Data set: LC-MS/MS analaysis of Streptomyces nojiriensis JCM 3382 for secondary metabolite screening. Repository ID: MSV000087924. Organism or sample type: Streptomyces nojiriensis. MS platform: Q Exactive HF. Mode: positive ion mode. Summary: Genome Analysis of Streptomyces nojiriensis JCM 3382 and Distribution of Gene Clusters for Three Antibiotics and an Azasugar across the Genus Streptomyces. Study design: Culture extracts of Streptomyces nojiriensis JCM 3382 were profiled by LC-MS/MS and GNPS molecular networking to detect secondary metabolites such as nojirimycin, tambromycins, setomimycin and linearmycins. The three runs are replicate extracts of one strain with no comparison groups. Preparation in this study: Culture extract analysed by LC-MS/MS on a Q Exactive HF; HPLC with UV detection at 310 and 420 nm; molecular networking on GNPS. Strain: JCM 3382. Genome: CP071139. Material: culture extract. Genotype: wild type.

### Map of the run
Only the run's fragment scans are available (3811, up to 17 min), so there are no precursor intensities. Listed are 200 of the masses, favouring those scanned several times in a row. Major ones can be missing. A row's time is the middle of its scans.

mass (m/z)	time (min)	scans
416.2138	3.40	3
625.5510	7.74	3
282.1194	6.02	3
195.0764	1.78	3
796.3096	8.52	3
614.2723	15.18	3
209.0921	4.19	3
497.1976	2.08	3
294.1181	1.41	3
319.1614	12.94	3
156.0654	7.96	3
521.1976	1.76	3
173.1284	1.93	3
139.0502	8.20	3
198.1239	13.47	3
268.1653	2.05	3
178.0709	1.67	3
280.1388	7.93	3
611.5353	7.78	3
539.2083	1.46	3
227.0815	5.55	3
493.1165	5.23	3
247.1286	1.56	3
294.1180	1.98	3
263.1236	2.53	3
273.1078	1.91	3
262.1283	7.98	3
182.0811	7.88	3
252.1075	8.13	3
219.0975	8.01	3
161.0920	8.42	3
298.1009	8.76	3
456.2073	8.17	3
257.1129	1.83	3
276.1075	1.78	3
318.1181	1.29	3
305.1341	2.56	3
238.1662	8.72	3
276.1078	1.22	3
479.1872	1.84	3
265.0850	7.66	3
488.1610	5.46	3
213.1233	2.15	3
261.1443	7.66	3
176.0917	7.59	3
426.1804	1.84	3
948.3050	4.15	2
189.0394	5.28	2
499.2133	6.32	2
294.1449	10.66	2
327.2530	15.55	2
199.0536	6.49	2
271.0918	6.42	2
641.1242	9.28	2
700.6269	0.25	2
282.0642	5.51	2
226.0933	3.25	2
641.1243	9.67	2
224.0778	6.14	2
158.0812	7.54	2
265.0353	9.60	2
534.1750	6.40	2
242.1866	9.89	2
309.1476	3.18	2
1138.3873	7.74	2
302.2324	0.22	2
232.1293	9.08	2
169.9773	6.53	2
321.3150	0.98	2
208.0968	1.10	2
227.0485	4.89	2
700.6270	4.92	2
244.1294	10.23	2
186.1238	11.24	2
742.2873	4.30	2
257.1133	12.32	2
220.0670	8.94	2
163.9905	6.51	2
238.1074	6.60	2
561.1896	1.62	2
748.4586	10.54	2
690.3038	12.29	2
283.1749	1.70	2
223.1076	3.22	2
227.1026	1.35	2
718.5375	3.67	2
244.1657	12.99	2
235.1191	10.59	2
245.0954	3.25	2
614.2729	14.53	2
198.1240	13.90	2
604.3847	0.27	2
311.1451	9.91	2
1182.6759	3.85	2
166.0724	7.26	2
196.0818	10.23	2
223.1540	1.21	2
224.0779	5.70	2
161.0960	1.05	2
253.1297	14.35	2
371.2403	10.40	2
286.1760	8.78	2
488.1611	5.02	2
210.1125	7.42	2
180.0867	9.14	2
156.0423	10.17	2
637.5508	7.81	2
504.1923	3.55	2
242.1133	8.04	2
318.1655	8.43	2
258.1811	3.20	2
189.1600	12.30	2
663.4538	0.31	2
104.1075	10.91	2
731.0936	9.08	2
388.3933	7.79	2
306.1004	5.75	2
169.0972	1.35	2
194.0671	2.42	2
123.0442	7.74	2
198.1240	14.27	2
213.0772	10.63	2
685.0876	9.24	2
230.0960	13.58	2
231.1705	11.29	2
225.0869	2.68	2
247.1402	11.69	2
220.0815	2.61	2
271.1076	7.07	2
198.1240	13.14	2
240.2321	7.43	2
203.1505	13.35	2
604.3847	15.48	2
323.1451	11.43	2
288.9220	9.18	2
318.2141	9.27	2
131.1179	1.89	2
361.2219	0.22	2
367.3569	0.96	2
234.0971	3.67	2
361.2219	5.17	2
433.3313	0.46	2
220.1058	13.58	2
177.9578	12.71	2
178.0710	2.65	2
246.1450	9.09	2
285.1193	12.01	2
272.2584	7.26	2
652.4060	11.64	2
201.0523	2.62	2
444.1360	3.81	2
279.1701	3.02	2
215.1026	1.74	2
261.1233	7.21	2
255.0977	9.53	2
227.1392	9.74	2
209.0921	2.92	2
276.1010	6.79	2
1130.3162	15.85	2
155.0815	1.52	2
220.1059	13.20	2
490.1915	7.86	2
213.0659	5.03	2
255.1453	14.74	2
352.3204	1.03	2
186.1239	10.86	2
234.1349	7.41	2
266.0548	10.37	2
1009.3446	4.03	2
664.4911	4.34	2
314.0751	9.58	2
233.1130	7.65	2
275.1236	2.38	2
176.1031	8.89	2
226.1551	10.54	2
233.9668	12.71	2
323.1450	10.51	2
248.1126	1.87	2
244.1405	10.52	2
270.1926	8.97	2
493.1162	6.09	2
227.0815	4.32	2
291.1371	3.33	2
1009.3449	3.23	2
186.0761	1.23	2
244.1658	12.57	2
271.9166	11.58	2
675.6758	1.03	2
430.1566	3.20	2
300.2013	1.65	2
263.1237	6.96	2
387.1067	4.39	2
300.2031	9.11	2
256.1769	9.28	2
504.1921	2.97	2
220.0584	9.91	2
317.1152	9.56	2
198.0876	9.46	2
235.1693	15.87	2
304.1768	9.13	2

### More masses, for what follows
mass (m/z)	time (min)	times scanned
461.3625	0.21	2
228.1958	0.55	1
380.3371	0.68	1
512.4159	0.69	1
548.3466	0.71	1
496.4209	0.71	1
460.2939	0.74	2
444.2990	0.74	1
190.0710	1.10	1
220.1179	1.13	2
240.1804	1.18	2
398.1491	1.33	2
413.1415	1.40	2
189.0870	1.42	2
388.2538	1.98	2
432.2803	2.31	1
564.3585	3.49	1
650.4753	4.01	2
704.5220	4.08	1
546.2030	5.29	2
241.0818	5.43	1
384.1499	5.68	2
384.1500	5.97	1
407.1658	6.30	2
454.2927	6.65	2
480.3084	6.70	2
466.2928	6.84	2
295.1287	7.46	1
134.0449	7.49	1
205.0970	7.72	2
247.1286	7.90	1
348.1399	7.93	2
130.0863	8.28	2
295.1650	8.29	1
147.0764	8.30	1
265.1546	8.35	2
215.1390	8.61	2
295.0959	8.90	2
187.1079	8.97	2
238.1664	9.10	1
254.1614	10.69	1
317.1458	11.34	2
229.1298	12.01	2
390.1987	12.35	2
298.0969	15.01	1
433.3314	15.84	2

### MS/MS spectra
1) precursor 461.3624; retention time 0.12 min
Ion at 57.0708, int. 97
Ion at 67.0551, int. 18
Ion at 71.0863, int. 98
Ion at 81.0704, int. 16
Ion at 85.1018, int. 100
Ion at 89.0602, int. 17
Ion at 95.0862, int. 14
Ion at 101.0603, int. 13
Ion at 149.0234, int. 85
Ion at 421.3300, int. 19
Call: [M+H]+ of C29H48O4; a weak lead is CC(C)CCCCCCCCOC(=O)c1ccccc1C(=O)OCCCCCCCC(C)C or something close to it. Confidence 0.50. Likely class: Benzene and substituted derivatives.
Possible structures for C29H48O4 [M+H]+ (probability):
8% CC(C)CCCCCCCCOC(=O)c1ccccc1C(=O)OCCCCCCCC(C)C
8% 1-O-decyl 2-O-undecyl benzene-1,2-dicarboxylate, CCCCCCCCCCCOC(=O)c1ccccc1C(=O)OCCCCCCCCCC
5% CC(C)CCCCCCCCCCOC(=O)c1ccccc1C(=O)OCCCCCC(C)C
4% 1-O-decyl 2-O-(9-methyldecyl) benzene-1,2-dicarboxylate, CCCCCCCCCCOC(=O)c1ccccc1C(=O)OCCCCCCCCC(C)C
3% 2-O-(8-methylnonyl) 1-O-undecyl benzene-1,2-dicarboxylate, CCCCCCCCCCCOC(=O)c1ccccc1C(=O)OCCCCCCCC(C)C
72% none of these
Fragment ions:
m/z 149.0234 C8H5O3+
m/z 101.0603 C5H9O2+
m/z 95.0862 C7H11+
m/z 85.1018 C6H13+
m/z 81.0704 C6H9+
m/z 71.0863 C5H11+
m/z 67.0551 C5H7+
m/z 57.0708 C4H9+

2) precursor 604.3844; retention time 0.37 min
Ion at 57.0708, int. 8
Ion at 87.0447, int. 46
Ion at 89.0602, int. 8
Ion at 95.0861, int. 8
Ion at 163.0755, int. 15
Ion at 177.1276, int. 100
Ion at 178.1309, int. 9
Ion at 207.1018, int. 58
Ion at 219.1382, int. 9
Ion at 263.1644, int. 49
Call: [M+NH4]+ of C34H50O8: Cc1cc(CCC(=O)OCCOCCOCCOC(=O)CCc2cc(C)c(O)c(C(C)(C)C)c2)cc(C(C)(C)C)c1O, or an isomer much like it. Confidence 0.91. Likely class: Benzene and substituted derivatives.
Possible structures for C34H50O8 [M+NH4]+ (probability):
41% Cc1cc(CCC(=O)OCCOCCOCCOC(=O)CCc2cc(C)c(O)c(C(C)(C)C)c2)cc(C(C)(C)C)c1O
59% none of these
Fragment ions:
m/z 263.1644 C16H23O3+
m/z 219.1382 C14H19O2+
m/z 207.1018 C12H15O3+
m/z 177.1276 C12H17O+
m/z 163.0755 C10H11O2+
m/z 95.0861 C7H11+
m/z 87.0447 C4H7O2+
m/z 57.0708 C4H9+

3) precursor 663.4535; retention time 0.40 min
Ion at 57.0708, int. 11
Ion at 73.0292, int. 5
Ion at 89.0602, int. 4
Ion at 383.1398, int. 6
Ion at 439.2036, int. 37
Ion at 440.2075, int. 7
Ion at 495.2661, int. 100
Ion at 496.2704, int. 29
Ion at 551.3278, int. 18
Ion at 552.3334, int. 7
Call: [M+H]+ of C42H63O4P, probably Tris(2,4-di-tert-butylphenyl)phosphate, CC(C)(C)c1ccc(OP(=O)(Oc2ccc(C(C)(C)C)cc2C(C)(C)C)Oc2ccc(C(C)(C)C)cc2C(C)(C)C)c(C(C)(C)C)c1.

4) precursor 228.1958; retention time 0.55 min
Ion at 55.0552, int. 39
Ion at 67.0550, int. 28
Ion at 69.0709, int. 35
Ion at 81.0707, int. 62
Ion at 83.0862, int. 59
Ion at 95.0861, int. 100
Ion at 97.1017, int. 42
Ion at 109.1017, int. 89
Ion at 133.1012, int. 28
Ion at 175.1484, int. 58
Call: [M+H]+ of C13H25NO2; a weak lead is 13-aminotridec-8-enoic acid, NCCCCC=CCCCCCCC(=O)O or something close to it. Confidence 0.63. Likely class: Fatty Acyls.
Fragment ions:
m/z 175.1484 C13H19+ (loss of 2 H2O + NH3)
m/z 133.1012 C10H13+
m/z 109.1017 C8H13+ (loss of C5H13NO2)
m/z 97.1017 C7H13+ (loss of C6H13NO2)
m/z 95.0861 C7H11+ (loss of C6H15NO2)
m/z 83.0862 C6H11+ (loss of C7H15NO2)
m/z 81.0707 C6H9+ (loss of C7H17NO2)
m/z 69.0709 C5H9+ (loss of C8H17NO2)
m/z 67.0550 C5H7+ (loss of C8H19NO2)
m/z 55.0552 C4H7+ (loss of C9H19NO2)

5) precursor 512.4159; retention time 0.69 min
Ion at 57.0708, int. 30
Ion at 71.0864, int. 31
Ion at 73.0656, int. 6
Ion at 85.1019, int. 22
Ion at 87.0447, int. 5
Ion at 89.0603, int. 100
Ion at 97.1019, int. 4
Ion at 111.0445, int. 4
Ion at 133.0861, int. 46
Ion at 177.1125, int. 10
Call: [M+NH4]+ of C26H54O8; a weak lead is Dodecylheptaglycol, CCCCCCCCCCCCOCCOCCOCCOCCOCCOCCOCCO or something close to it. Confidence 0.53. Likely class: Organooxygen compounds.
Fragment ions:
m/z 177.1125 C8H17O4+
m/z 133.0861 C6H13O3+
m/z 111.0445 C6H7O2+
m/z 97.1019 C7H13+
m/z 89.0603 C4H9O2+
m/z 87.0447 C4H7O2+
m/z 85.1019 C6H13+
m/z 73.0656 C4H9O+
m/z 71.0864 C5H11+
m/z 57.0708 C4H9+

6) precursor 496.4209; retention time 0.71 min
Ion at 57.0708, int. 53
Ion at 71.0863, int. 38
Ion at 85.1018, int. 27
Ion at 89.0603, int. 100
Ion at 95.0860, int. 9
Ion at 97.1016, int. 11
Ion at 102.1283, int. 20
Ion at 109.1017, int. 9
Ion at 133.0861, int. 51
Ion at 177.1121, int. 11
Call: [M+NH4]+ of C26H54O7; a weak lead is 3,6,9,12,15,18-Hexaoxadotriacontan-1-ol, CCCCCCCCCCCCCCOCCOCCOCCOCCOCCOCCO or something close to it. Confidence 0.62. Likely class: Organooxygen compounds.
Fragment ions:
m/z 109.1017 C8H13+
m/z 97.1016 C7H13+
m/z 95.0860 C7H11+
m/z 85.1018 C6H13+
m/z 71.0863 C5H11+
m/z 57.0708 C4H9+

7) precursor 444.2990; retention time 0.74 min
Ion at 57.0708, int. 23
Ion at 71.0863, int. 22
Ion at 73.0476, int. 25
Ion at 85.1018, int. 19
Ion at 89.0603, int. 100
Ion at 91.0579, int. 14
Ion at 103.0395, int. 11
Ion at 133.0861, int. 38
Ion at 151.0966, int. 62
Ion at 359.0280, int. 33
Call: [M+NH4]+ of C20H42O7S; a weak lead is 2-[2-(2-tetradecoxyethoxy)ethoxy]ethyl hydrogen sulfate, CCCCCCCCCCCCCCOCCOCCOCCOS(=O)(=O)O or something close to it. Confidence 0.61.
Fragment ions:
m/z 151.0966 C6H15O4+
m/z 133.0861 C6H13O3+
m/z 103.0395 C4H7O3+
m/z 91.0579 C4H11S+
m/z 89.0603 C4H9O2+
m/z 85.1018 C6H13+
m/z 71.0863 C5H11+
m/z 57.0708 C4H9+

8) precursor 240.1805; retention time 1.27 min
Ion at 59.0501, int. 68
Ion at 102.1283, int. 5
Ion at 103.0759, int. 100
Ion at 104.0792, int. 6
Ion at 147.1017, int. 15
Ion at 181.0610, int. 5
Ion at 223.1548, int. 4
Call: C10H22O5, seen as [M+NH4]+; assigned to Tetraglyme, COCCOCCOCCOCCOC. Confidence 0.97. Likely class: Organooxygen compounds.
Possible structures for C10H22O5 [M+NH4]+ (probability):
97% Tetraglyme, COCCOCCOCCOCCOC
3% none of these
Fragment ions:
m/z 223.1548 C10H23O5+ (loss of NH3)
m/z 147.1017 C7H15O3+
m/z 103.0759 C5H11O2+
m/z 59.0501 C3H7O+

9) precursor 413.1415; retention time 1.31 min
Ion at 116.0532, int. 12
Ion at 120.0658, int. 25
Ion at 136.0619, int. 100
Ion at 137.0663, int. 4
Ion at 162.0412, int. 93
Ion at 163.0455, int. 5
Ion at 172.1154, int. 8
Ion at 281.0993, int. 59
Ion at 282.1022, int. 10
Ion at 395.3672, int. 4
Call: Level 3: C15H20N6O8 | [M+H]+ | N6-Threonylcarbamoyladenosine or isomer | CC(O)C(NC(=O)Nc1ncnc2c1ncn2C1OC(CO)C(O)C1O)C(=O)O. Class: Nucleosides, nucleotides, and analogues / Purine nucleosides.
Fragment ions:
m/z 136.0619 C5H6N5+
m/z 120.0658 C4H10NO3+

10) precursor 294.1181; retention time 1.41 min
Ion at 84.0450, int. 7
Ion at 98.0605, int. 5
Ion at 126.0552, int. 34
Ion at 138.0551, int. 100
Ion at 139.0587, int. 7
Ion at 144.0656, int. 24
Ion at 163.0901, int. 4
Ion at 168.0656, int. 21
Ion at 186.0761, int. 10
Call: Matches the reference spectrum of N-Acetylmuramic Acid. Formula C11H19NO8, ion [M+H]+, structure C1(OC(C)C(=O)O)C(O)C(CO)OC(O)C1N=C(C)O. Belongs to Organooxygen compounds.
Fragment ions:
m/z 186.0761 C8H12NO4+ (loss of C3H8O4)
m/z 168.0656 C8H10NO3+
m/z 144.0656 C6H10NO3+ (loss of C5H10O5)
m/z 138.0551 C7H8NO2+
m/z 126.0552 C6H8NO2+ (loss of C5H12O6)
m/z 98.0605 C5H8NO+ (loss of C6H12O7)
m/z 84.0450 C4H6NO+

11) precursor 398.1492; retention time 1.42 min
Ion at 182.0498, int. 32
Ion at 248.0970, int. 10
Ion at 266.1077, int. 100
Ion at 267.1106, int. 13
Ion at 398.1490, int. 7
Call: [M+H]+ of C16H23N5O5S; best candidate, uncertain: 2-Methylthioribosyl-trans-zeatin, CSc1nc(NCC=C(C)CO)c2ncn(C3OC(CO)C(O)C3O)c2n1. Confidence 0.70.
Possible structures for C16H23N5O5S [M+H]+ (probability):
70% 2-Methylthioribosyl-trans-zeatin, CSc1nc(NCC=C(C)CO)c2ncn(C3OC(CO)C(O)C3O)c2n1
30% none of these
Fragment ions:
m/z 398.1490 C16H24N5O5S+ (precursor)
m/z 266.1077 C11H16N5OS+ (loss of C5H8O4)

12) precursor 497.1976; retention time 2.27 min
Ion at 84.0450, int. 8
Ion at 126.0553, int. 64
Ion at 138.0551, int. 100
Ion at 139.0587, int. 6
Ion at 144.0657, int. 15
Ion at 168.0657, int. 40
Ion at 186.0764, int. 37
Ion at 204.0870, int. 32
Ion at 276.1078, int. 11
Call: C19H32N2O13, seen as [M+H]+. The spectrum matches (NAG)(NAM)-None, C1(O)OC(CO)C(OC2OC(CO)C(O)C(O)C2NC(C)=O)C(OC(C)C(=O)O)C1NC(C)=O (MSI level 2). Class: Organic oxygen compounds > Organooxygen compounds.
Fragment ions:
m/z 276.1078 C11H18NO7+
m/z 204.0870 C8H14NO5+ HexNAc oxonium
m/z 186.0764 C8H12NO4+
m/z 168.0657 C8H10NO3+
m/z 144.0657 C6H10NO3+
m/z 138.0551 C7H8NO2+
m/z 126.0553 C6H8NO2+
m/z 84.0450 C4H6NO+

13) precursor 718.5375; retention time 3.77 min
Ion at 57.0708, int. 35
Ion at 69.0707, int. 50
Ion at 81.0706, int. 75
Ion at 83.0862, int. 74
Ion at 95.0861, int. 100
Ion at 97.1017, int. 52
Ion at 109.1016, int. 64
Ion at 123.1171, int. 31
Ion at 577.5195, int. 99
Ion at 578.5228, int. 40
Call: Lipid: PE 34:1 (C39H76NO8P, [M+H]+).
Fragment ions:
m/z 577.5195 C37H69O4+ (loss of C2H8NO4P)
m/z 123.1171 C9H15+
m/z 109.1016 C8H13+
m/z 97.1017 C7H13+
m/z 95.0861 C7H11+
m/z 83.0862 C6H11+
m/z 81.0706 C6H9+
m/z 69.0707 C5H9+
m/z 57.0708 C4H9+

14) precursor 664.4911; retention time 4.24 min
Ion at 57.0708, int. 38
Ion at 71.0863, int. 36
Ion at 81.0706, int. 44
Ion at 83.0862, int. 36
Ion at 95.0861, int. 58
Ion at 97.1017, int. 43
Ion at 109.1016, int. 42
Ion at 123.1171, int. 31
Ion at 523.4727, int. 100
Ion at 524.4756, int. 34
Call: Fragments are those of a phosphatidylethanolamine. Mass fits PE 30:0, C35H70NO8P, as [M+H]+.
Fragment ions:
m/z 523.4727 C33H63O4+ (loss of C2H8NO4P)
m/z 123.1171 C9H15+
m/z 109.1016 C8H13+
m/z 97.1017 C7H13+
m/z 95.0861 C7H11+
m/z 83.0862 C6H11+
m/z 81.0706 C6H9+
m/z 71.0863 C5H11+
m/z 57.0708 C4H9+

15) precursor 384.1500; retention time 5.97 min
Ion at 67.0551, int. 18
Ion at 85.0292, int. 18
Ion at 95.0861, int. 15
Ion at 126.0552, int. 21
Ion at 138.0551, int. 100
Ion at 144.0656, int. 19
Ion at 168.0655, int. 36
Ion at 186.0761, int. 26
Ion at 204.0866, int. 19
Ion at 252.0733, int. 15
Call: [M+H]+ of C14H25NO11; a weak lead is Glycan Lacto-N-biose, CC(=O)NC1C(O)OC(CO)C(O)C1OC1OC(CO)C(O)C(O)C1O or something close to it. Confidence 0.69. Likely class: Organooxygen compounds.
Fragment ions:
m/z 204.0866 C8H14NO5+ (loss of C6H12O6)
m/z 186.0761 C8H12NO4+ (loss of C6H14O7)
m/z 168.0655 C8H10NO3+
m/z 144.0656 C6H10NO3+
m/z 138.0551 C7H8NO2+
m/z 126.0552 C6H8NO2+
m/z 95.0861 C7H11+
m/z 85.0292 C4H5O2+
m/z 67.0551 C5H7+

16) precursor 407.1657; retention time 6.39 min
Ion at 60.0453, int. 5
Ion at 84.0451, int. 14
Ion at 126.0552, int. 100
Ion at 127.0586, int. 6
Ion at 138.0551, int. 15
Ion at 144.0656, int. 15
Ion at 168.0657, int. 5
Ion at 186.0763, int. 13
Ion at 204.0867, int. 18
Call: [M+H-H2O]+ of C16H28N2O11; best candidate, uncertain: NAGOS-2, CC(=O)NC1C(O)OC(CO)C(OC2OC(CO)C(O)C(O)C2NC(C)=O)C1O. Confidence 0.66. Likely class: Organooxygen compounds.
Possible structures for C16H28N2O11 [M+H-H2O]+ (probability):
66% NAGOS-2, CC(=O)NC1C(O)OC(CO)C(OC2OC(CO)C(O)C(O)C2NC(C)=O)C1O
7% GlcpNAc-(1->3)-GalpNAc, CC(=O)NC1C(OC2C(O)C(CO)OC(O)C2NC(C)=O)OC(CO)C(O)C1O
3% CC(=O)NC1C(O)OC(COC2OC(CO)C(O)C(O)C2NC(C)=O)C(O)C1O
24% none of these
Fragment ions:
m/z 204.0867 C8H14NO5+
m/z 186.0763 C8H12NO4+
m/z 168.0657 C8H10NO3+
m/z 144.0656 C6H10NO3+
m/z 138.0551 C7H8NO2+
m/z 126.0552 C6H8NO2+
m/z 84.0451 C4H6NO+
m/z 60.0453 C2H6NO+

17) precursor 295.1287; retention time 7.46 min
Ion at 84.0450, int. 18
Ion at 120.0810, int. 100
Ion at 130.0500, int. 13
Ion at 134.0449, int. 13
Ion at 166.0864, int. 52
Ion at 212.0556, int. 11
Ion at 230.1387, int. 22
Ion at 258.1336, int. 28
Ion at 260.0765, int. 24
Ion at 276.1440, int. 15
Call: [M+H]+ of C14H18N2O5; best candidate, uncertain: Glutamylphenylalanine, NC(CCC(=O)NC(Cc1ccccc1)C(=O)O)C(=O)O. Confidence 0.58. Likely class: Carboxylic acids and derivatives.
Possible structures for C14H18N2O5 [M+H]+ (probability):
58% Glutamylphenylalanine, NC(CCC(=O)NC(Cc1ccccc1)C(=O)O)C(=O)O
42% none of these
Fragment ions:
m/z 212.0556 C9H10NO5+ (loss of C5H9N)
m/z 166.0864 C9H12NO2+ (loss of C5H7NO3)
m/z 134.0449 C4H8NO4+ (loss of C10H11NO)
m/z 130.0500 C5H8NO3+ (loss of C9H11NO2)
m/z 120.0810 C8H10N+ (loss of C6H9NO5)
m/z 84.0450 C4H6NO+

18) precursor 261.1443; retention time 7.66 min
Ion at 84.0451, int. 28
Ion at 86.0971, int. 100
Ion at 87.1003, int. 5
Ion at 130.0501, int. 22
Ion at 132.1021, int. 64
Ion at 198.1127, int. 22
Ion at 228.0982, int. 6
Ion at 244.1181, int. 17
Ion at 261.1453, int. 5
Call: Neutral formula C11H20N2O5 ([M+H]+); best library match gamma-Glutamylleucine, SMILES CC(C)CC(NC(=O)CCC(N)C(=O)O)C(=O)O. Isomers are not excluded. (Organic acids and derivatives / Carboxylic acids and derivatives).
Fragment ions:
m/z 261.1453 C11H21N2O5+ (precursor)
m/z 244.1181 C11H18NO5+ (loss of NH3)
m/z 198.1127 C10H16NO3+ (loss of CH5NO2)
m/z 132.1021 C6H14NO2+ (loss of C5H7NO3)
m/z 130.0501 C5H8NO3+ (loss of C6H13NO2)
m/z 86.0971 C5H12N+ (loss of C6H9NO5)
m/z 84.0451 C4H6NO+ (loss of C7H15NO4)

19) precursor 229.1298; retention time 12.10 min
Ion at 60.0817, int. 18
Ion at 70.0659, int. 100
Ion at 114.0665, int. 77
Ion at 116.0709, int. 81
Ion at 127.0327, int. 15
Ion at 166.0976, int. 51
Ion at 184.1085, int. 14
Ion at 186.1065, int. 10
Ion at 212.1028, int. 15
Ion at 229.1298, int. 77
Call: [M+H]+ of C9H16N4O3; best candidate, uncertain: CC1NC(=NCCCC(N)C(=O)O)N=C1O. Confidence 0.68. Likely class: Carboxylic acids and derivatives.
Possible structures for C9H16N4O3 [M+H]+ (probability):
68% CC1NC(=NCCCC(N)C(=O)O)N=C1O
3% Cc1[nH]c(NC(CCCN)C(=O)O)nc1O
29% none of these
Fragment ions:
m/z 229.1298 C9H17N4O3+ (precursor)
m/z 212.1028 C9H14N3O3+ (loss of NH3)
m/z 184.1085 C8H14N3O2+ (loss of CH3NO)
m/z 166.0976 C8H12N3O+ (loss of CH5NO2)
m/z 116.0709 C5H10NO2+ (loss of C4H7N3O)
m/z 114.0665 C4H8N3O+ (loss of C5H9NO2)
m/z 70.0659 C4H8N+ (loss of C5H9N3O3)
m/z 60.0817 C3H10N+ (loss of C6H7N3O3)

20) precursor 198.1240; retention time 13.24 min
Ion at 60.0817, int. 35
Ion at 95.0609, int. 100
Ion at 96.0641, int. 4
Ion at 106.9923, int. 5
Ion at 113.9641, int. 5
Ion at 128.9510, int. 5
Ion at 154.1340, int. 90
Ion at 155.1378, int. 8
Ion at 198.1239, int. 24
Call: [M+H]+ of C9H15N3O2, probably Hercynine, C[N+](C)(C)C(Cc1cnc[nH]1)C(=O)[O-]. Confidence 0.75.
Possible structures for C9H15N3O2 [M+H]+ (probability):
75% Hercynine, C[N+](C)(C)C(Cc1cnc[nH]1)C(=O)[O-]
25% none of these
Fragment ions:
m/z 198.1239 C9H16N3O2+ (precursor)
m/z 154.1340 C8H16N3+ (loss of CO2)
m/z 95.0609 C5H7N2+ (loss of C4H9NO2)
m/z 60.0817 C3H10N+ protonated trimethylamine

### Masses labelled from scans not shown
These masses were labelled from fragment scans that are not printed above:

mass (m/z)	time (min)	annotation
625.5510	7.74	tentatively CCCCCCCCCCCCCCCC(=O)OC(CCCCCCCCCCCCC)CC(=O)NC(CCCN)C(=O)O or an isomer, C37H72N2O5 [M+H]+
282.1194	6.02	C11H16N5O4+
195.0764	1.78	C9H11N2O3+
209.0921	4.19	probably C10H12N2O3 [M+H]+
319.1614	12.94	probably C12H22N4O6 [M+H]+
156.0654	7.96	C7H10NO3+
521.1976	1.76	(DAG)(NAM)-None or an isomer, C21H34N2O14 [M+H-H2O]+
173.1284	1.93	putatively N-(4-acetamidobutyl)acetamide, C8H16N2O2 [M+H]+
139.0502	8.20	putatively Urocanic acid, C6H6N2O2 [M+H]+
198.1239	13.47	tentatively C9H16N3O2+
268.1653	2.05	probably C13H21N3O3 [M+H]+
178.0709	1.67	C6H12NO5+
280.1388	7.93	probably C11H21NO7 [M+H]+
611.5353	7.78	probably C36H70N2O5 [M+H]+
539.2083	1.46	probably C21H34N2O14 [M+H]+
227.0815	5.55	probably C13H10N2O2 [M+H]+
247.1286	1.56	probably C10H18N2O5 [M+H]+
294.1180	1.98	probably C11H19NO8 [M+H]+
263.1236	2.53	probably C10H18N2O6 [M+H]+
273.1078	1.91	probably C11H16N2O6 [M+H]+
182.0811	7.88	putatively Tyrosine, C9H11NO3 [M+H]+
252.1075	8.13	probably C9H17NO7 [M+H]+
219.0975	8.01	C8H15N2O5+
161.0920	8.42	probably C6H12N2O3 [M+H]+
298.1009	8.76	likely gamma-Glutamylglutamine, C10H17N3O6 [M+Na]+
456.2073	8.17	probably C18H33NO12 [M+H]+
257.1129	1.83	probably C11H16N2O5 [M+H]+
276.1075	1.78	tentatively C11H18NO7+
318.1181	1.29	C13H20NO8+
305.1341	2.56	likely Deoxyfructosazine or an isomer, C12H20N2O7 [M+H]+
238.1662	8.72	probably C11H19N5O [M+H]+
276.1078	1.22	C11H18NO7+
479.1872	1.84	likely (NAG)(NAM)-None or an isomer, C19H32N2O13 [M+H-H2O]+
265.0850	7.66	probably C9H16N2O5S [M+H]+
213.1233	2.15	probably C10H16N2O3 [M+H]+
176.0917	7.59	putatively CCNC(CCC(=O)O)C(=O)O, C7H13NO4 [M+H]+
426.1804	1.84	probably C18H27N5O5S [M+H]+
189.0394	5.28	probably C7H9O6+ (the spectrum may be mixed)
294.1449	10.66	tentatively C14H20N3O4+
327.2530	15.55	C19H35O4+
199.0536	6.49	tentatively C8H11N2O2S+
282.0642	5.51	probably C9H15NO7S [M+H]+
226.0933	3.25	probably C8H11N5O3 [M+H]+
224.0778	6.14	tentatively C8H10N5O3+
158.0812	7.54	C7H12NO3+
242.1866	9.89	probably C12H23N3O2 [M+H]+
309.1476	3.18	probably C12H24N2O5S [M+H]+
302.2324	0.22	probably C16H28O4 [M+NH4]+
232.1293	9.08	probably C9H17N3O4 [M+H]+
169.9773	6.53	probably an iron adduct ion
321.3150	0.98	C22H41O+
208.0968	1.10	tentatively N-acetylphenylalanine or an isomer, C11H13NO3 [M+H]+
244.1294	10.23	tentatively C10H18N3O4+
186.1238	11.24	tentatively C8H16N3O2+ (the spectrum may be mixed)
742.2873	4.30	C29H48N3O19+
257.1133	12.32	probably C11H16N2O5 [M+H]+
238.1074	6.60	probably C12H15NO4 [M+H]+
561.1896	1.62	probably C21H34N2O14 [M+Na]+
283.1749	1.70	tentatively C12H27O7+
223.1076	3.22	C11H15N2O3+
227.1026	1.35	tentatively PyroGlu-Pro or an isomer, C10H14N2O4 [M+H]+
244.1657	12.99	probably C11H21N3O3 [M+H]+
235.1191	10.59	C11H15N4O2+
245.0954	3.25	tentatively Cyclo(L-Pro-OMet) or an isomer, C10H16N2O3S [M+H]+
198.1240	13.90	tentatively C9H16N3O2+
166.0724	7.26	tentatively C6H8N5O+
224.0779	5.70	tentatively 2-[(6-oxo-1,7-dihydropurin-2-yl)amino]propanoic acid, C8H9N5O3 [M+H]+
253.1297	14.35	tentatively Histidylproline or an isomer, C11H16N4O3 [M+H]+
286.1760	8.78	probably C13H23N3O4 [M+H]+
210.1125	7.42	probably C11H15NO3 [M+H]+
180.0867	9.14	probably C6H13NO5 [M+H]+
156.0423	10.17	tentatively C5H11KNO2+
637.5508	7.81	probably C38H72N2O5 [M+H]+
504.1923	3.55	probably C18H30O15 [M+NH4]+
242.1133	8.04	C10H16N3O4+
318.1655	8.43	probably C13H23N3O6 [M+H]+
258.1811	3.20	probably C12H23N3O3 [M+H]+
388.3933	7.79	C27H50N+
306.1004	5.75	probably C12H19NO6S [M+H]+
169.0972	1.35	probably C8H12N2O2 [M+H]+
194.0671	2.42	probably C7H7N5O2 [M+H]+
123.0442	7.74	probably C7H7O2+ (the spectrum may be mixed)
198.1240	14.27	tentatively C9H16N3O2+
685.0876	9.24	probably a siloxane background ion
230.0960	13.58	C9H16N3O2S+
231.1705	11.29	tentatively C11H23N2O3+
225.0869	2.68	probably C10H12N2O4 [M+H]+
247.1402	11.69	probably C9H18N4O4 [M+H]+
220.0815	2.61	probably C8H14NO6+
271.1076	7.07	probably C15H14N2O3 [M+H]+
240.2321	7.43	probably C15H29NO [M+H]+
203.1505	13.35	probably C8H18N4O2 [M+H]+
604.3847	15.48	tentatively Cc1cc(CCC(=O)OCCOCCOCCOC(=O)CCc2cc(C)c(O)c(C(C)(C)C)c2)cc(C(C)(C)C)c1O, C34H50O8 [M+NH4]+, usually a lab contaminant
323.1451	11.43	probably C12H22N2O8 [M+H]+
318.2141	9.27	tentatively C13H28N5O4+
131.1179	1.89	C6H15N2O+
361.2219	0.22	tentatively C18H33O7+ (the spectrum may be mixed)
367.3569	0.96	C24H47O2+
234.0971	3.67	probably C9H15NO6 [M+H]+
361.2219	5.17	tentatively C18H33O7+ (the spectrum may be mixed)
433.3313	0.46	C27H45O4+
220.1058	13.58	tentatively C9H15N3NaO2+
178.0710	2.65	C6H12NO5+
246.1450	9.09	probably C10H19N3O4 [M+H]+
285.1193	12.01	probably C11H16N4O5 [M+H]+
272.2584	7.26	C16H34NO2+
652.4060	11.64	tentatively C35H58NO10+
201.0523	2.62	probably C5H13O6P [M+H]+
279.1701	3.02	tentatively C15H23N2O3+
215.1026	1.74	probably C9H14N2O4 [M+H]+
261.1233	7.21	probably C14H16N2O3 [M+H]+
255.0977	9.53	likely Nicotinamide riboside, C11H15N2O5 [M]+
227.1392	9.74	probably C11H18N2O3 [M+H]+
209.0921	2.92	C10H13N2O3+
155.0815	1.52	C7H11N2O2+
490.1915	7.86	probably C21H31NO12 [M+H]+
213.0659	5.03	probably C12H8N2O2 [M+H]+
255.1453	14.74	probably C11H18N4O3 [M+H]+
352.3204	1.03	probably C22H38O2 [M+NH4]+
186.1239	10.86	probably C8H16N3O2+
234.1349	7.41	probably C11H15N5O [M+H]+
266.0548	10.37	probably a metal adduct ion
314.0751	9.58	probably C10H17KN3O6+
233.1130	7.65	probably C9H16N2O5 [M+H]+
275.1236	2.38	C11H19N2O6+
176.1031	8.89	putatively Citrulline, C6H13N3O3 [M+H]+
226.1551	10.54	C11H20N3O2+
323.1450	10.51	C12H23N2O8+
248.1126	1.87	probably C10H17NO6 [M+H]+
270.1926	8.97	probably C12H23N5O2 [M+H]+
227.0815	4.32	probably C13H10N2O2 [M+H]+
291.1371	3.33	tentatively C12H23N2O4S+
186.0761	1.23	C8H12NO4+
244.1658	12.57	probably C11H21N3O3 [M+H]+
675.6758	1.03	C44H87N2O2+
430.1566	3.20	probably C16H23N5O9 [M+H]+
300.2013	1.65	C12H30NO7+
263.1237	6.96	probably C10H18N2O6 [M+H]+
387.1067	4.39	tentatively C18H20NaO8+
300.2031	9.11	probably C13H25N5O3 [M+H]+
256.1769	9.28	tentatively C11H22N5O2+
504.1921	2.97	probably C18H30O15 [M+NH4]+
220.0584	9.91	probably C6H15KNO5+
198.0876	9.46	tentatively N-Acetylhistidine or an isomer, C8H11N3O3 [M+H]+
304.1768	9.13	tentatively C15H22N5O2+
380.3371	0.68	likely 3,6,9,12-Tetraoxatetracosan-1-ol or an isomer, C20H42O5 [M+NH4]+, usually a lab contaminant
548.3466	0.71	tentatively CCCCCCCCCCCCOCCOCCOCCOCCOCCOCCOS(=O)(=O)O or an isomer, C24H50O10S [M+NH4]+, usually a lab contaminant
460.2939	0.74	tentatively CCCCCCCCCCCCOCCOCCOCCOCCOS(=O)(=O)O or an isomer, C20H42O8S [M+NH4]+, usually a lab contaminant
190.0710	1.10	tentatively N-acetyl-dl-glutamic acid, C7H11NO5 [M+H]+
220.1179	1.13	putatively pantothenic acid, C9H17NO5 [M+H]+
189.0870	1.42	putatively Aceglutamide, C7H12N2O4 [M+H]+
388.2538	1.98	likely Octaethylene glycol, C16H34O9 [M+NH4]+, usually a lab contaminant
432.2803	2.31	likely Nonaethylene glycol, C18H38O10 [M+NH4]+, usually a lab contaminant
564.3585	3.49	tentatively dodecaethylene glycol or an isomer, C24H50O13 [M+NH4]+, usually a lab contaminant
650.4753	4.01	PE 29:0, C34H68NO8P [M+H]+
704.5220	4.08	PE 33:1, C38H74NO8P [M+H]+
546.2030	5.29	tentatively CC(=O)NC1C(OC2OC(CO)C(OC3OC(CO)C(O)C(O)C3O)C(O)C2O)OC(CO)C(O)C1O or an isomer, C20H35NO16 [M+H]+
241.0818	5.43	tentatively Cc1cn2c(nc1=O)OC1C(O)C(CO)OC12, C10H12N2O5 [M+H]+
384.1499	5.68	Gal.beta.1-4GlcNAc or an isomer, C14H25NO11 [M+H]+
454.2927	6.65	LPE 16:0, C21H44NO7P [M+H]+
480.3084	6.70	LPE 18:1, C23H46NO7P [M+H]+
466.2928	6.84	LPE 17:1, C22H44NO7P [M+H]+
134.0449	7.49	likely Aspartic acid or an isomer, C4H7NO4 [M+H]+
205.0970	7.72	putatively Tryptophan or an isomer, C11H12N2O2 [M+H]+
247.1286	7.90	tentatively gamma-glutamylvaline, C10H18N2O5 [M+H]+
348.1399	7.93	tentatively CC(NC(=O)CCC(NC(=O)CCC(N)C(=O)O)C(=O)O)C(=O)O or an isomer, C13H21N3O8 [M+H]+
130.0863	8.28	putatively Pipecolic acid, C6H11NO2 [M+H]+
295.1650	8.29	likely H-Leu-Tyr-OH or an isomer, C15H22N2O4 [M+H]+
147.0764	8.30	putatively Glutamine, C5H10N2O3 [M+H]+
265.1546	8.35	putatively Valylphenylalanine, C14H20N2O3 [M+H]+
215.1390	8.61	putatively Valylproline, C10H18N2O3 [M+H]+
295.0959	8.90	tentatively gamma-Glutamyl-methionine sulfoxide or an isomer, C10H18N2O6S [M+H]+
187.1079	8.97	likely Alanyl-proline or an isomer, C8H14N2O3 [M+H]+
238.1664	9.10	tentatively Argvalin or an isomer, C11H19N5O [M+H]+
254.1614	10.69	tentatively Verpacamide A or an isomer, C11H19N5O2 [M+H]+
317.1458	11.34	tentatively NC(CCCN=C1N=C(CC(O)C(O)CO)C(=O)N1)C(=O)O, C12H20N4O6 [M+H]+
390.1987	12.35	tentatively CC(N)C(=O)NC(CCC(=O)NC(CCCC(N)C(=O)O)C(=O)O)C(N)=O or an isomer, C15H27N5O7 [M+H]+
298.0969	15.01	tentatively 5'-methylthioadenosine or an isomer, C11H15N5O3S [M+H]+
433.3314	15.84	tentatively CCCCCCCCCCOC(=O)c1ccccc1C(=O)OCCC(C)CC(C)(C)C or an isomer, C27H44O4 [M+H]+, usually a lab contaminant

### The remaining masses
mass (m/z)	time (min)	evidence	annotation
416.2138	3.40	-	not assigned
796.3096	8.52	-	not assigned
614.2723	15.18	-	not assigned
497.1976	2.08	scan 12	putatively (NAG)(NAM)-None, C19H32N2O13 [M+H]+
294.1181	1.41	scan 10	putatively N-Acetylmuramic Acid, C11H19NO8 [M+H]+
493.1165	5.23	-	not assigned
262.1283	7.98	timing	probably [M+H-H2O]+ of the molecule that gives 280.1388 (C11H21NO7)
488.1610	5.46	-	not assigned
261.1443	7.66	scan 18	putatively gamma-Glutamylleucine or an isomer, C11H20N2O5 [M+H]+
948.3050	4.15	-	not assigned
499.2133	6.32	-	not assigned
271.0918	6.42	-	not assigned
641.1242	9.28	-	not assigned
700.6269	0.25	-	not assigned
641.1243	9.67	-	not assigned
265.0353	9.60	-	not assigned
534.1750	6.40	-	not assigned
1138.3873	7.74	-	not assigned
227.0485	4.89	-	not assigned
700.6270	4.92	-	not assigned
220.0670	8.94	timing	probably [M+2Na-H]+ of the molecule that gives 176.1031 (putatively Citrulline)
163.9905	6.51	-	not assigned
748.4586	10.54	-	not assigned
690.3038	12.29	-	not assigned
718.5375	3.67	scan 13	PE 34:1, C39H76NO8P [M+H]+
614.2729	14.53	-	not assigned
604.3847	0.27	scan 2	Cc1cc(CCC(=O)OCCOCCOCCOC(=O)CCc2cc(C)c(O)c(C(C)(C)C)c2)cc(C(C)(C)C)c1O or an isomer, C34H50O8 [M+NH4]+, usually a lab contaminant
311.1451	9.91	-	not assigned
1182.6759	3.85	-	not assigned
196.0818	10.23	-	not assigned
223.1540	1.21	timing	probably [M+H]+ of the molecule that gives 240.1804 (Tetraglyme), usually a lab contaminant
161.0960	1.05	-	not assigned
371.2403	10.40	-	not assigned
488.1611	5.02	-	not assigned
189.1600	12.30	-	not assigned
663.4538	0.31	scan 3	likely Tris(2,4-di-tert-butylphenyl)phosphate, C42H63O4P [M+H]+, usually a lab contaminant
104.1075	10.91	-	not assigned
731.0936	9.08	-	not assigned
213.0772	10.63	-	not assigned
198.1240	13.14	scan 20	likely Hercynine, C9H15N3O2 [M+H]+
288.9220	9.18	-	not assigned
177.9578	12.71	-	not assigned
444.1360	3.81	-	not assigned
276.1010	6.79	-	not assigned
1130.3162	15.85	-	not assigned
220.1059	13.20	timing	probably [M+Na]+ of the molecule that gives 198.1240 (likely Hercynine)
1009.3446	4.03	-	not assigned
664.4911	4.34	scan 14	PE 30:0, C35H70NO8P [M+H]+
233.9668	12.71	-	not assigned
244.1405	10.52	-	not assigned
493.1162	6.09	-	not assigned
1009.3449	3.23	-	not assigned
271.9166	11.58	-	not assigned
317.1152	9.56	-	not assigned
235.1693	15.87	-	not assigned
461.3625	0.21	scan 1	tentatively CC(C)CCCCCCCCOC(=O)c1ccccc1C(=O)OCCCCCCCC(C)C or an isomer, C29H48O4 [M+H]+, usually a lab contaminant
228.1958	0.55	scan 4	tentatively 13-aminotridec-8-enoic acid or an isomer, C13H25NO2 [M+H]+
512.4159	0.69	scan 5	tentatively Dodecylheptaglycol or an isomer, C26H54O8 [M+NH4]+, usually a lab contaminant
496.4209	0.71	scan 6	tentatively 3,6,9,12,15,18-Hexaoxadotriacontan-1-ol or an isomer, C26H54O7 [M+NH4]+, usually a lab contaminant
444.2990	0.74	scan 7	tentatively 2-[2-(2-tetradecoxyethoxy)ethoxy]ethyl hydrogen sulfate or an isomer, C20H42O7S [M+NH4]+, usually a lab contaminant
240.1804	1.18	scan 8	Tetraglyme, C10H22O5 [M+NH4]+, usually a lab contaminant
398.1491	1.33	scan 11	tentatively 2-Methylthioribosyl-trans-zeatin, C16H23N5O5S [M+H]+
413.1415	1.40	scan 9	tentatively N6-Threonylcarbamoyladenosine or an isomer, C15H20N6O8 [M+H]+
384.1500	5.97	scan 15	tentatively Glycan Lacto-N-biose or an isomer, C14H25NO11 [M+H]+
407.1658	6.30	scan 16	tentatively NAGOS-2, C16H28N2O11 [M+H-H2O]+
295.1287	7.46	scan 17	tentatively Glutamylphenylalanine, C14H18N2O5 [M+H]+
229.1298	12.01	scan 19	tentatively CC1NC(=NCCCC(N)C(=O)O)N=C1O, C9H16N4O3 [M+H]+

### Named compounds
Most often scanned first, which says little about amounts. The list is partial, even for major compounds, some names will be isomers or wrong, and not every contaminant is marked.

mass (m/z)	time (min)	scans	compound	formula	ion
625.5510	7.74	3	tentatively CCCCCCCCCCCCCCCC(=O)OC(CCCCCCCCCCCCC)CC(=O)NC(CCCN)C(=O)O or an isomer	C37H72N2O5	[M+H]+
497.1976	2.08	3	putatively (NAG)(NAM)-None	C19H32N2O13	[M+H]+
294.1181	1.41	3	putatively N-Acetylmuramic Acid	C11H19NO8	[M+H]+
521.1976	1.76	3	(DAG)(NAM)-None or an isomer	C21H34N2O14	[M+H-H2O]+
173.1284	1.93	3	putatively N-(4-acetamidobutyl)acetamide	C8H16N2O2	[M+H]+
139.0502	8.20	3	putatively Urocanic acid	C6H6N2O2	[M+H]+
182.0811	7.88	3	putatively Tyrosine	C9H11NO3	[M+H]+
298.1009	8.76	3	likely gamma-Glutamylglutamine	C10H17N3O6	[M+Na]+
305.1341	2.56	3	likely Deoxyfructosazine or an isomer	C12H20N2O7	[M+H]+
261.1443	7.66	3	putatively gamma-Glutamylleucine or an isomer	C11H20N2O5	[M+H]+
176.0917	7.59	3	putatively CCNC(CCC(=O)O)C(=O)O	C7H13NO4	[M+H]+
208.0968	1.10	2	tentatively N-acetylphenylalanine or an isomer	C11H13NO3	[M+H]+
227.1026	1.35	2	tentatively PyroGlu-Pro or an isomer	C10H14N2O4	[M+H]+
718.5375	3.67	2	PE 34:1	C39H76NO8P	[M+H]+
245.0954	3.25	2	tentatively Cyclo(L-Pro-OMet) or an isomer	C10H16N2O3S	[M+H]+
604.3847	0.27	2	Cc1cc(CCC(=O)OCCOCCOCCOC(=O)CCc2cc(C)c(O)c(C(C)(C)C)c2)cc(C(C)(C)C)c1O or an isomer, usually a lab contaminant	C34H50O8	[M+NH4]+
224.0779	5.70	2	tentatively 2-[(6-oxo-1,7-dihydropurin-2-yl)amino]propanoic acid	C8H9N5O3	[M+H]+
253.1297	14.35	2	tentatively Histidylproline or an isomer	C11H16N4O3	[M+H]+
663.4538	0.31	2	likely Tris(2,4-di-tert-butylphenyl)phosphate, usually a lab contaminant	C42H63O4P	[M+H]+
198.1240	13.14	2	likely Hercynine	C9H15N3O2	[M+H]+
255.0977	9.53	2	likely Nicotinamide riboside	C11H15N2O5	[M]+
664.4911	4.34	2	PE 30:0	C35H70NO8P	[M+H]+
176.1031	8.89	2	putatively Citrulline	C6H13N3O3	[M+H]+
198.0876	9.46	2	tentatively N-Acetylhistidine or an isomer	C8H11N3O3	[M+H]+
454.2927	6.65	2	LPE 16:0	C21H44NO7P	[M+H]+
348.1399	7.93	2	tentatively CC(NC(=O)CCC(NC(=O)CCC(N)C(=O)O)C(=O)O)C(=O)O or an isomer	C13H21N3O8	[M+H]+
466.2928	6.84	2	LPE 17:1	C22H44NO7P	[M+H]+
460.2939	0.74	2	tentatively CCCCCCCCCCCCOCCOCCOCCOCCOS(=O)(=O)O or an isomer, usually a lab contaminant	C20H42O8S	[M+NH4]+
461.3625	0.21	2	tentatively CC(C)CCCCCCCCOC(=O)c1ccccc1C(=O)OCCCCCCCC(C)C or an isomer, usually a lab contaminant	C29H48O4	[M+H]+
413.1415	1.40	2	tentatively N6-Threonylcarbamoyladenosine or an isomer	C15H20N6O8	[M+H]+
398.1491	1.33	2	tentatively 2-Methylthioribosyl-trans-zeatin	C16H23N5O5S	[M+H]+
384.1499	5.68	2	Gal.beta.1-4GlcNAc or an isomer	C14H25NO11	[M+H]+
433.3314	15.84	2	tentatively CCCCCCCCCCOC(=O)c1ccccc1C(=O)OCCC(C)CC(C)(C)C or an isomer, usually a lab contaminant	C27H44O4	[M+H]+
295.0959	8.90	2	tentatively gamma-Glutamyl-methionine sulfoxide or an isomer	C10H18N2O6S	[M+H]+
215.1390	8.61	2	putatively Valylproline	C10H18N2O3	[M+H]+
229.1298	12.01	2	tentatively CC1NC(=NCCCC(N)C(=O)O)N=C1O	C9H16N4O3	[M+H]+
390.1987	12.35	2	tentatively CC(N)C(=O)NC(CCC(=O)NC(CCCC(N)C(=O)O)C(=O)O)C(N)=O or an isomer	C15H27N5O7	[M+H]+
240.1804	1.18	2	Tetraglyme, usually a lab contaminant	C10H22O5	[M+NH4]+
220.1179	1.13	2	putatively pantothenic acid	C9H17NO5	[M+H]+
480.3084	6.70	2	LPE 18:1	C23H46NO7P	[M+H]+
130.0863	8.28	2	putatively Pipecolic acid	C6H11NO2	[M+H]+
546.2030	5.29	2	tentatively CC(=O)NC1C(OC2OC(CO)C(OC3OC(CO)C(O)C(O)C3O)C(O)C2O)OC(CO)C(O)C1O or an isomer	C20H35NO16	[M+H]+
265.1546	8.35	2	putatively Valylphenylalanine	C14H20N2O3	[M+H]+
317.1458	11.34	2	tentatively NC(CCCN=C1N=C(CC(O)C(O)CO)C(=O)N1)C(=O)O	C12H20N4O6	[M+H]+
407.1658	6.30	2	tentatively NAGOS-2	C16H28N2O11	[M+H-H2O]+
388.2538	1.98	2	likely Octaethylene glycol, usually a lab contaminant	C16H34O9	[M+NH4]+
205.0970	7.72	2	putatively Tryptophan or an isomer	C11H12N2O2	[M+H]+
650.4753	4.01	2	PE 29:0	C34H68NO8P	[M+H]+
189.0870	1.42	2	putatively Aceglutamide	C7H12N2O4	[M+H]+
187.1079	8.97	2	likely Alanyl-proline or an isomer	C8H14N2O3	[M+H]+
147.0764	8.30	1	putatively Glutamine	C5H10N2O3	[M+H]+
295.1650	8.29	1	likely H-Leu-Tyr-OH or an isomer	C15H22N2O4	[M+H]+
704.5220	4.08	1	PE 33:1	C38H74NO8P	[M+H]+
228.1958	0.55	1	tentatively 13-aminotridec-8-enoic acid or an isomer	C13H25NO2	[M+H]+
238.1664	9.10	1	tentatively Argvalin or an isomer	C11H19N5O	[M+H]+
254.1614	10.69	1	tentatively Verpacamide A or an isomer	C11H19N5O2	[M+H]+
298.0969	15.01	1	tentatively 5'-methylthioadenosine or an isomer	C11H15N5O3S	[M+H]+
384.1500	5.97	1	tentatively Glycan Lacto-N-biose or an isomer	C14H25NO11	[M+H]+
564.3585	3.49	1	tentatively dodecaethylene glycol or an isomer, usually a lab contaminant	C24H50O13	[M+NH4]+
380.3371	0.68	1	likely 3,6,9,12-Tetraoxatetracosan-1-ol or an isomer, usually a lab contaminant	C20H42O5	[M+NH4]+
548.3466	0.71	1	tentatively CCCCCCCCCCCCOCCOCCOCCOCCOCCOCCOS(=O)(=O)O or an isomer, usually a lab contaminant	C24H50O10S	[M+NH4]+
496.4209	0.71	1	tentatively 3,6,9,12,15,18-Hexaoxadotriacontan-1-ol or an isomer, usually a lab contaminant	C26H54O7	[M+NH4]+
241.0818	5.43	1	tentatively Cc1cn2c(nc1=O)OC1C(O)C(CO)OC12	C10H12N2O5	[M+H]+
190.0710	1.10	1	tentatively N-acetyl-dl-glutamic acid	C7H11NO5	[M+H]+
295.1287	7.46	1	tentatively Glutamylphenylalanine	C14H18N2O5	[M+H]+
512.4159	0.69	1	tentatively Dodecylheptaglycol or an isomer, usually a lab contaminant	C26H54O8	[M+NH4]+
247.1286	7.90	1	tentatively gamma-glutamylvaline	C10H18N2O5	[M+H]+
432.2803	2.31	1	likely Nonaethylene glycol, usually a lab contaminant	C18H38O10	[M+NH4]+
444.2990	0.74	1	tentatively 2-[2-(2-tetradecoxyethoxy)ethoxy]ethyl hydrogen sulfate or an isomer, usually a lab contaminant	C20H42O7S	[M+NH4]+
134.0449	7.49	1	likely Aspartic acid or an isomer	C4H7NO4	[M+H]+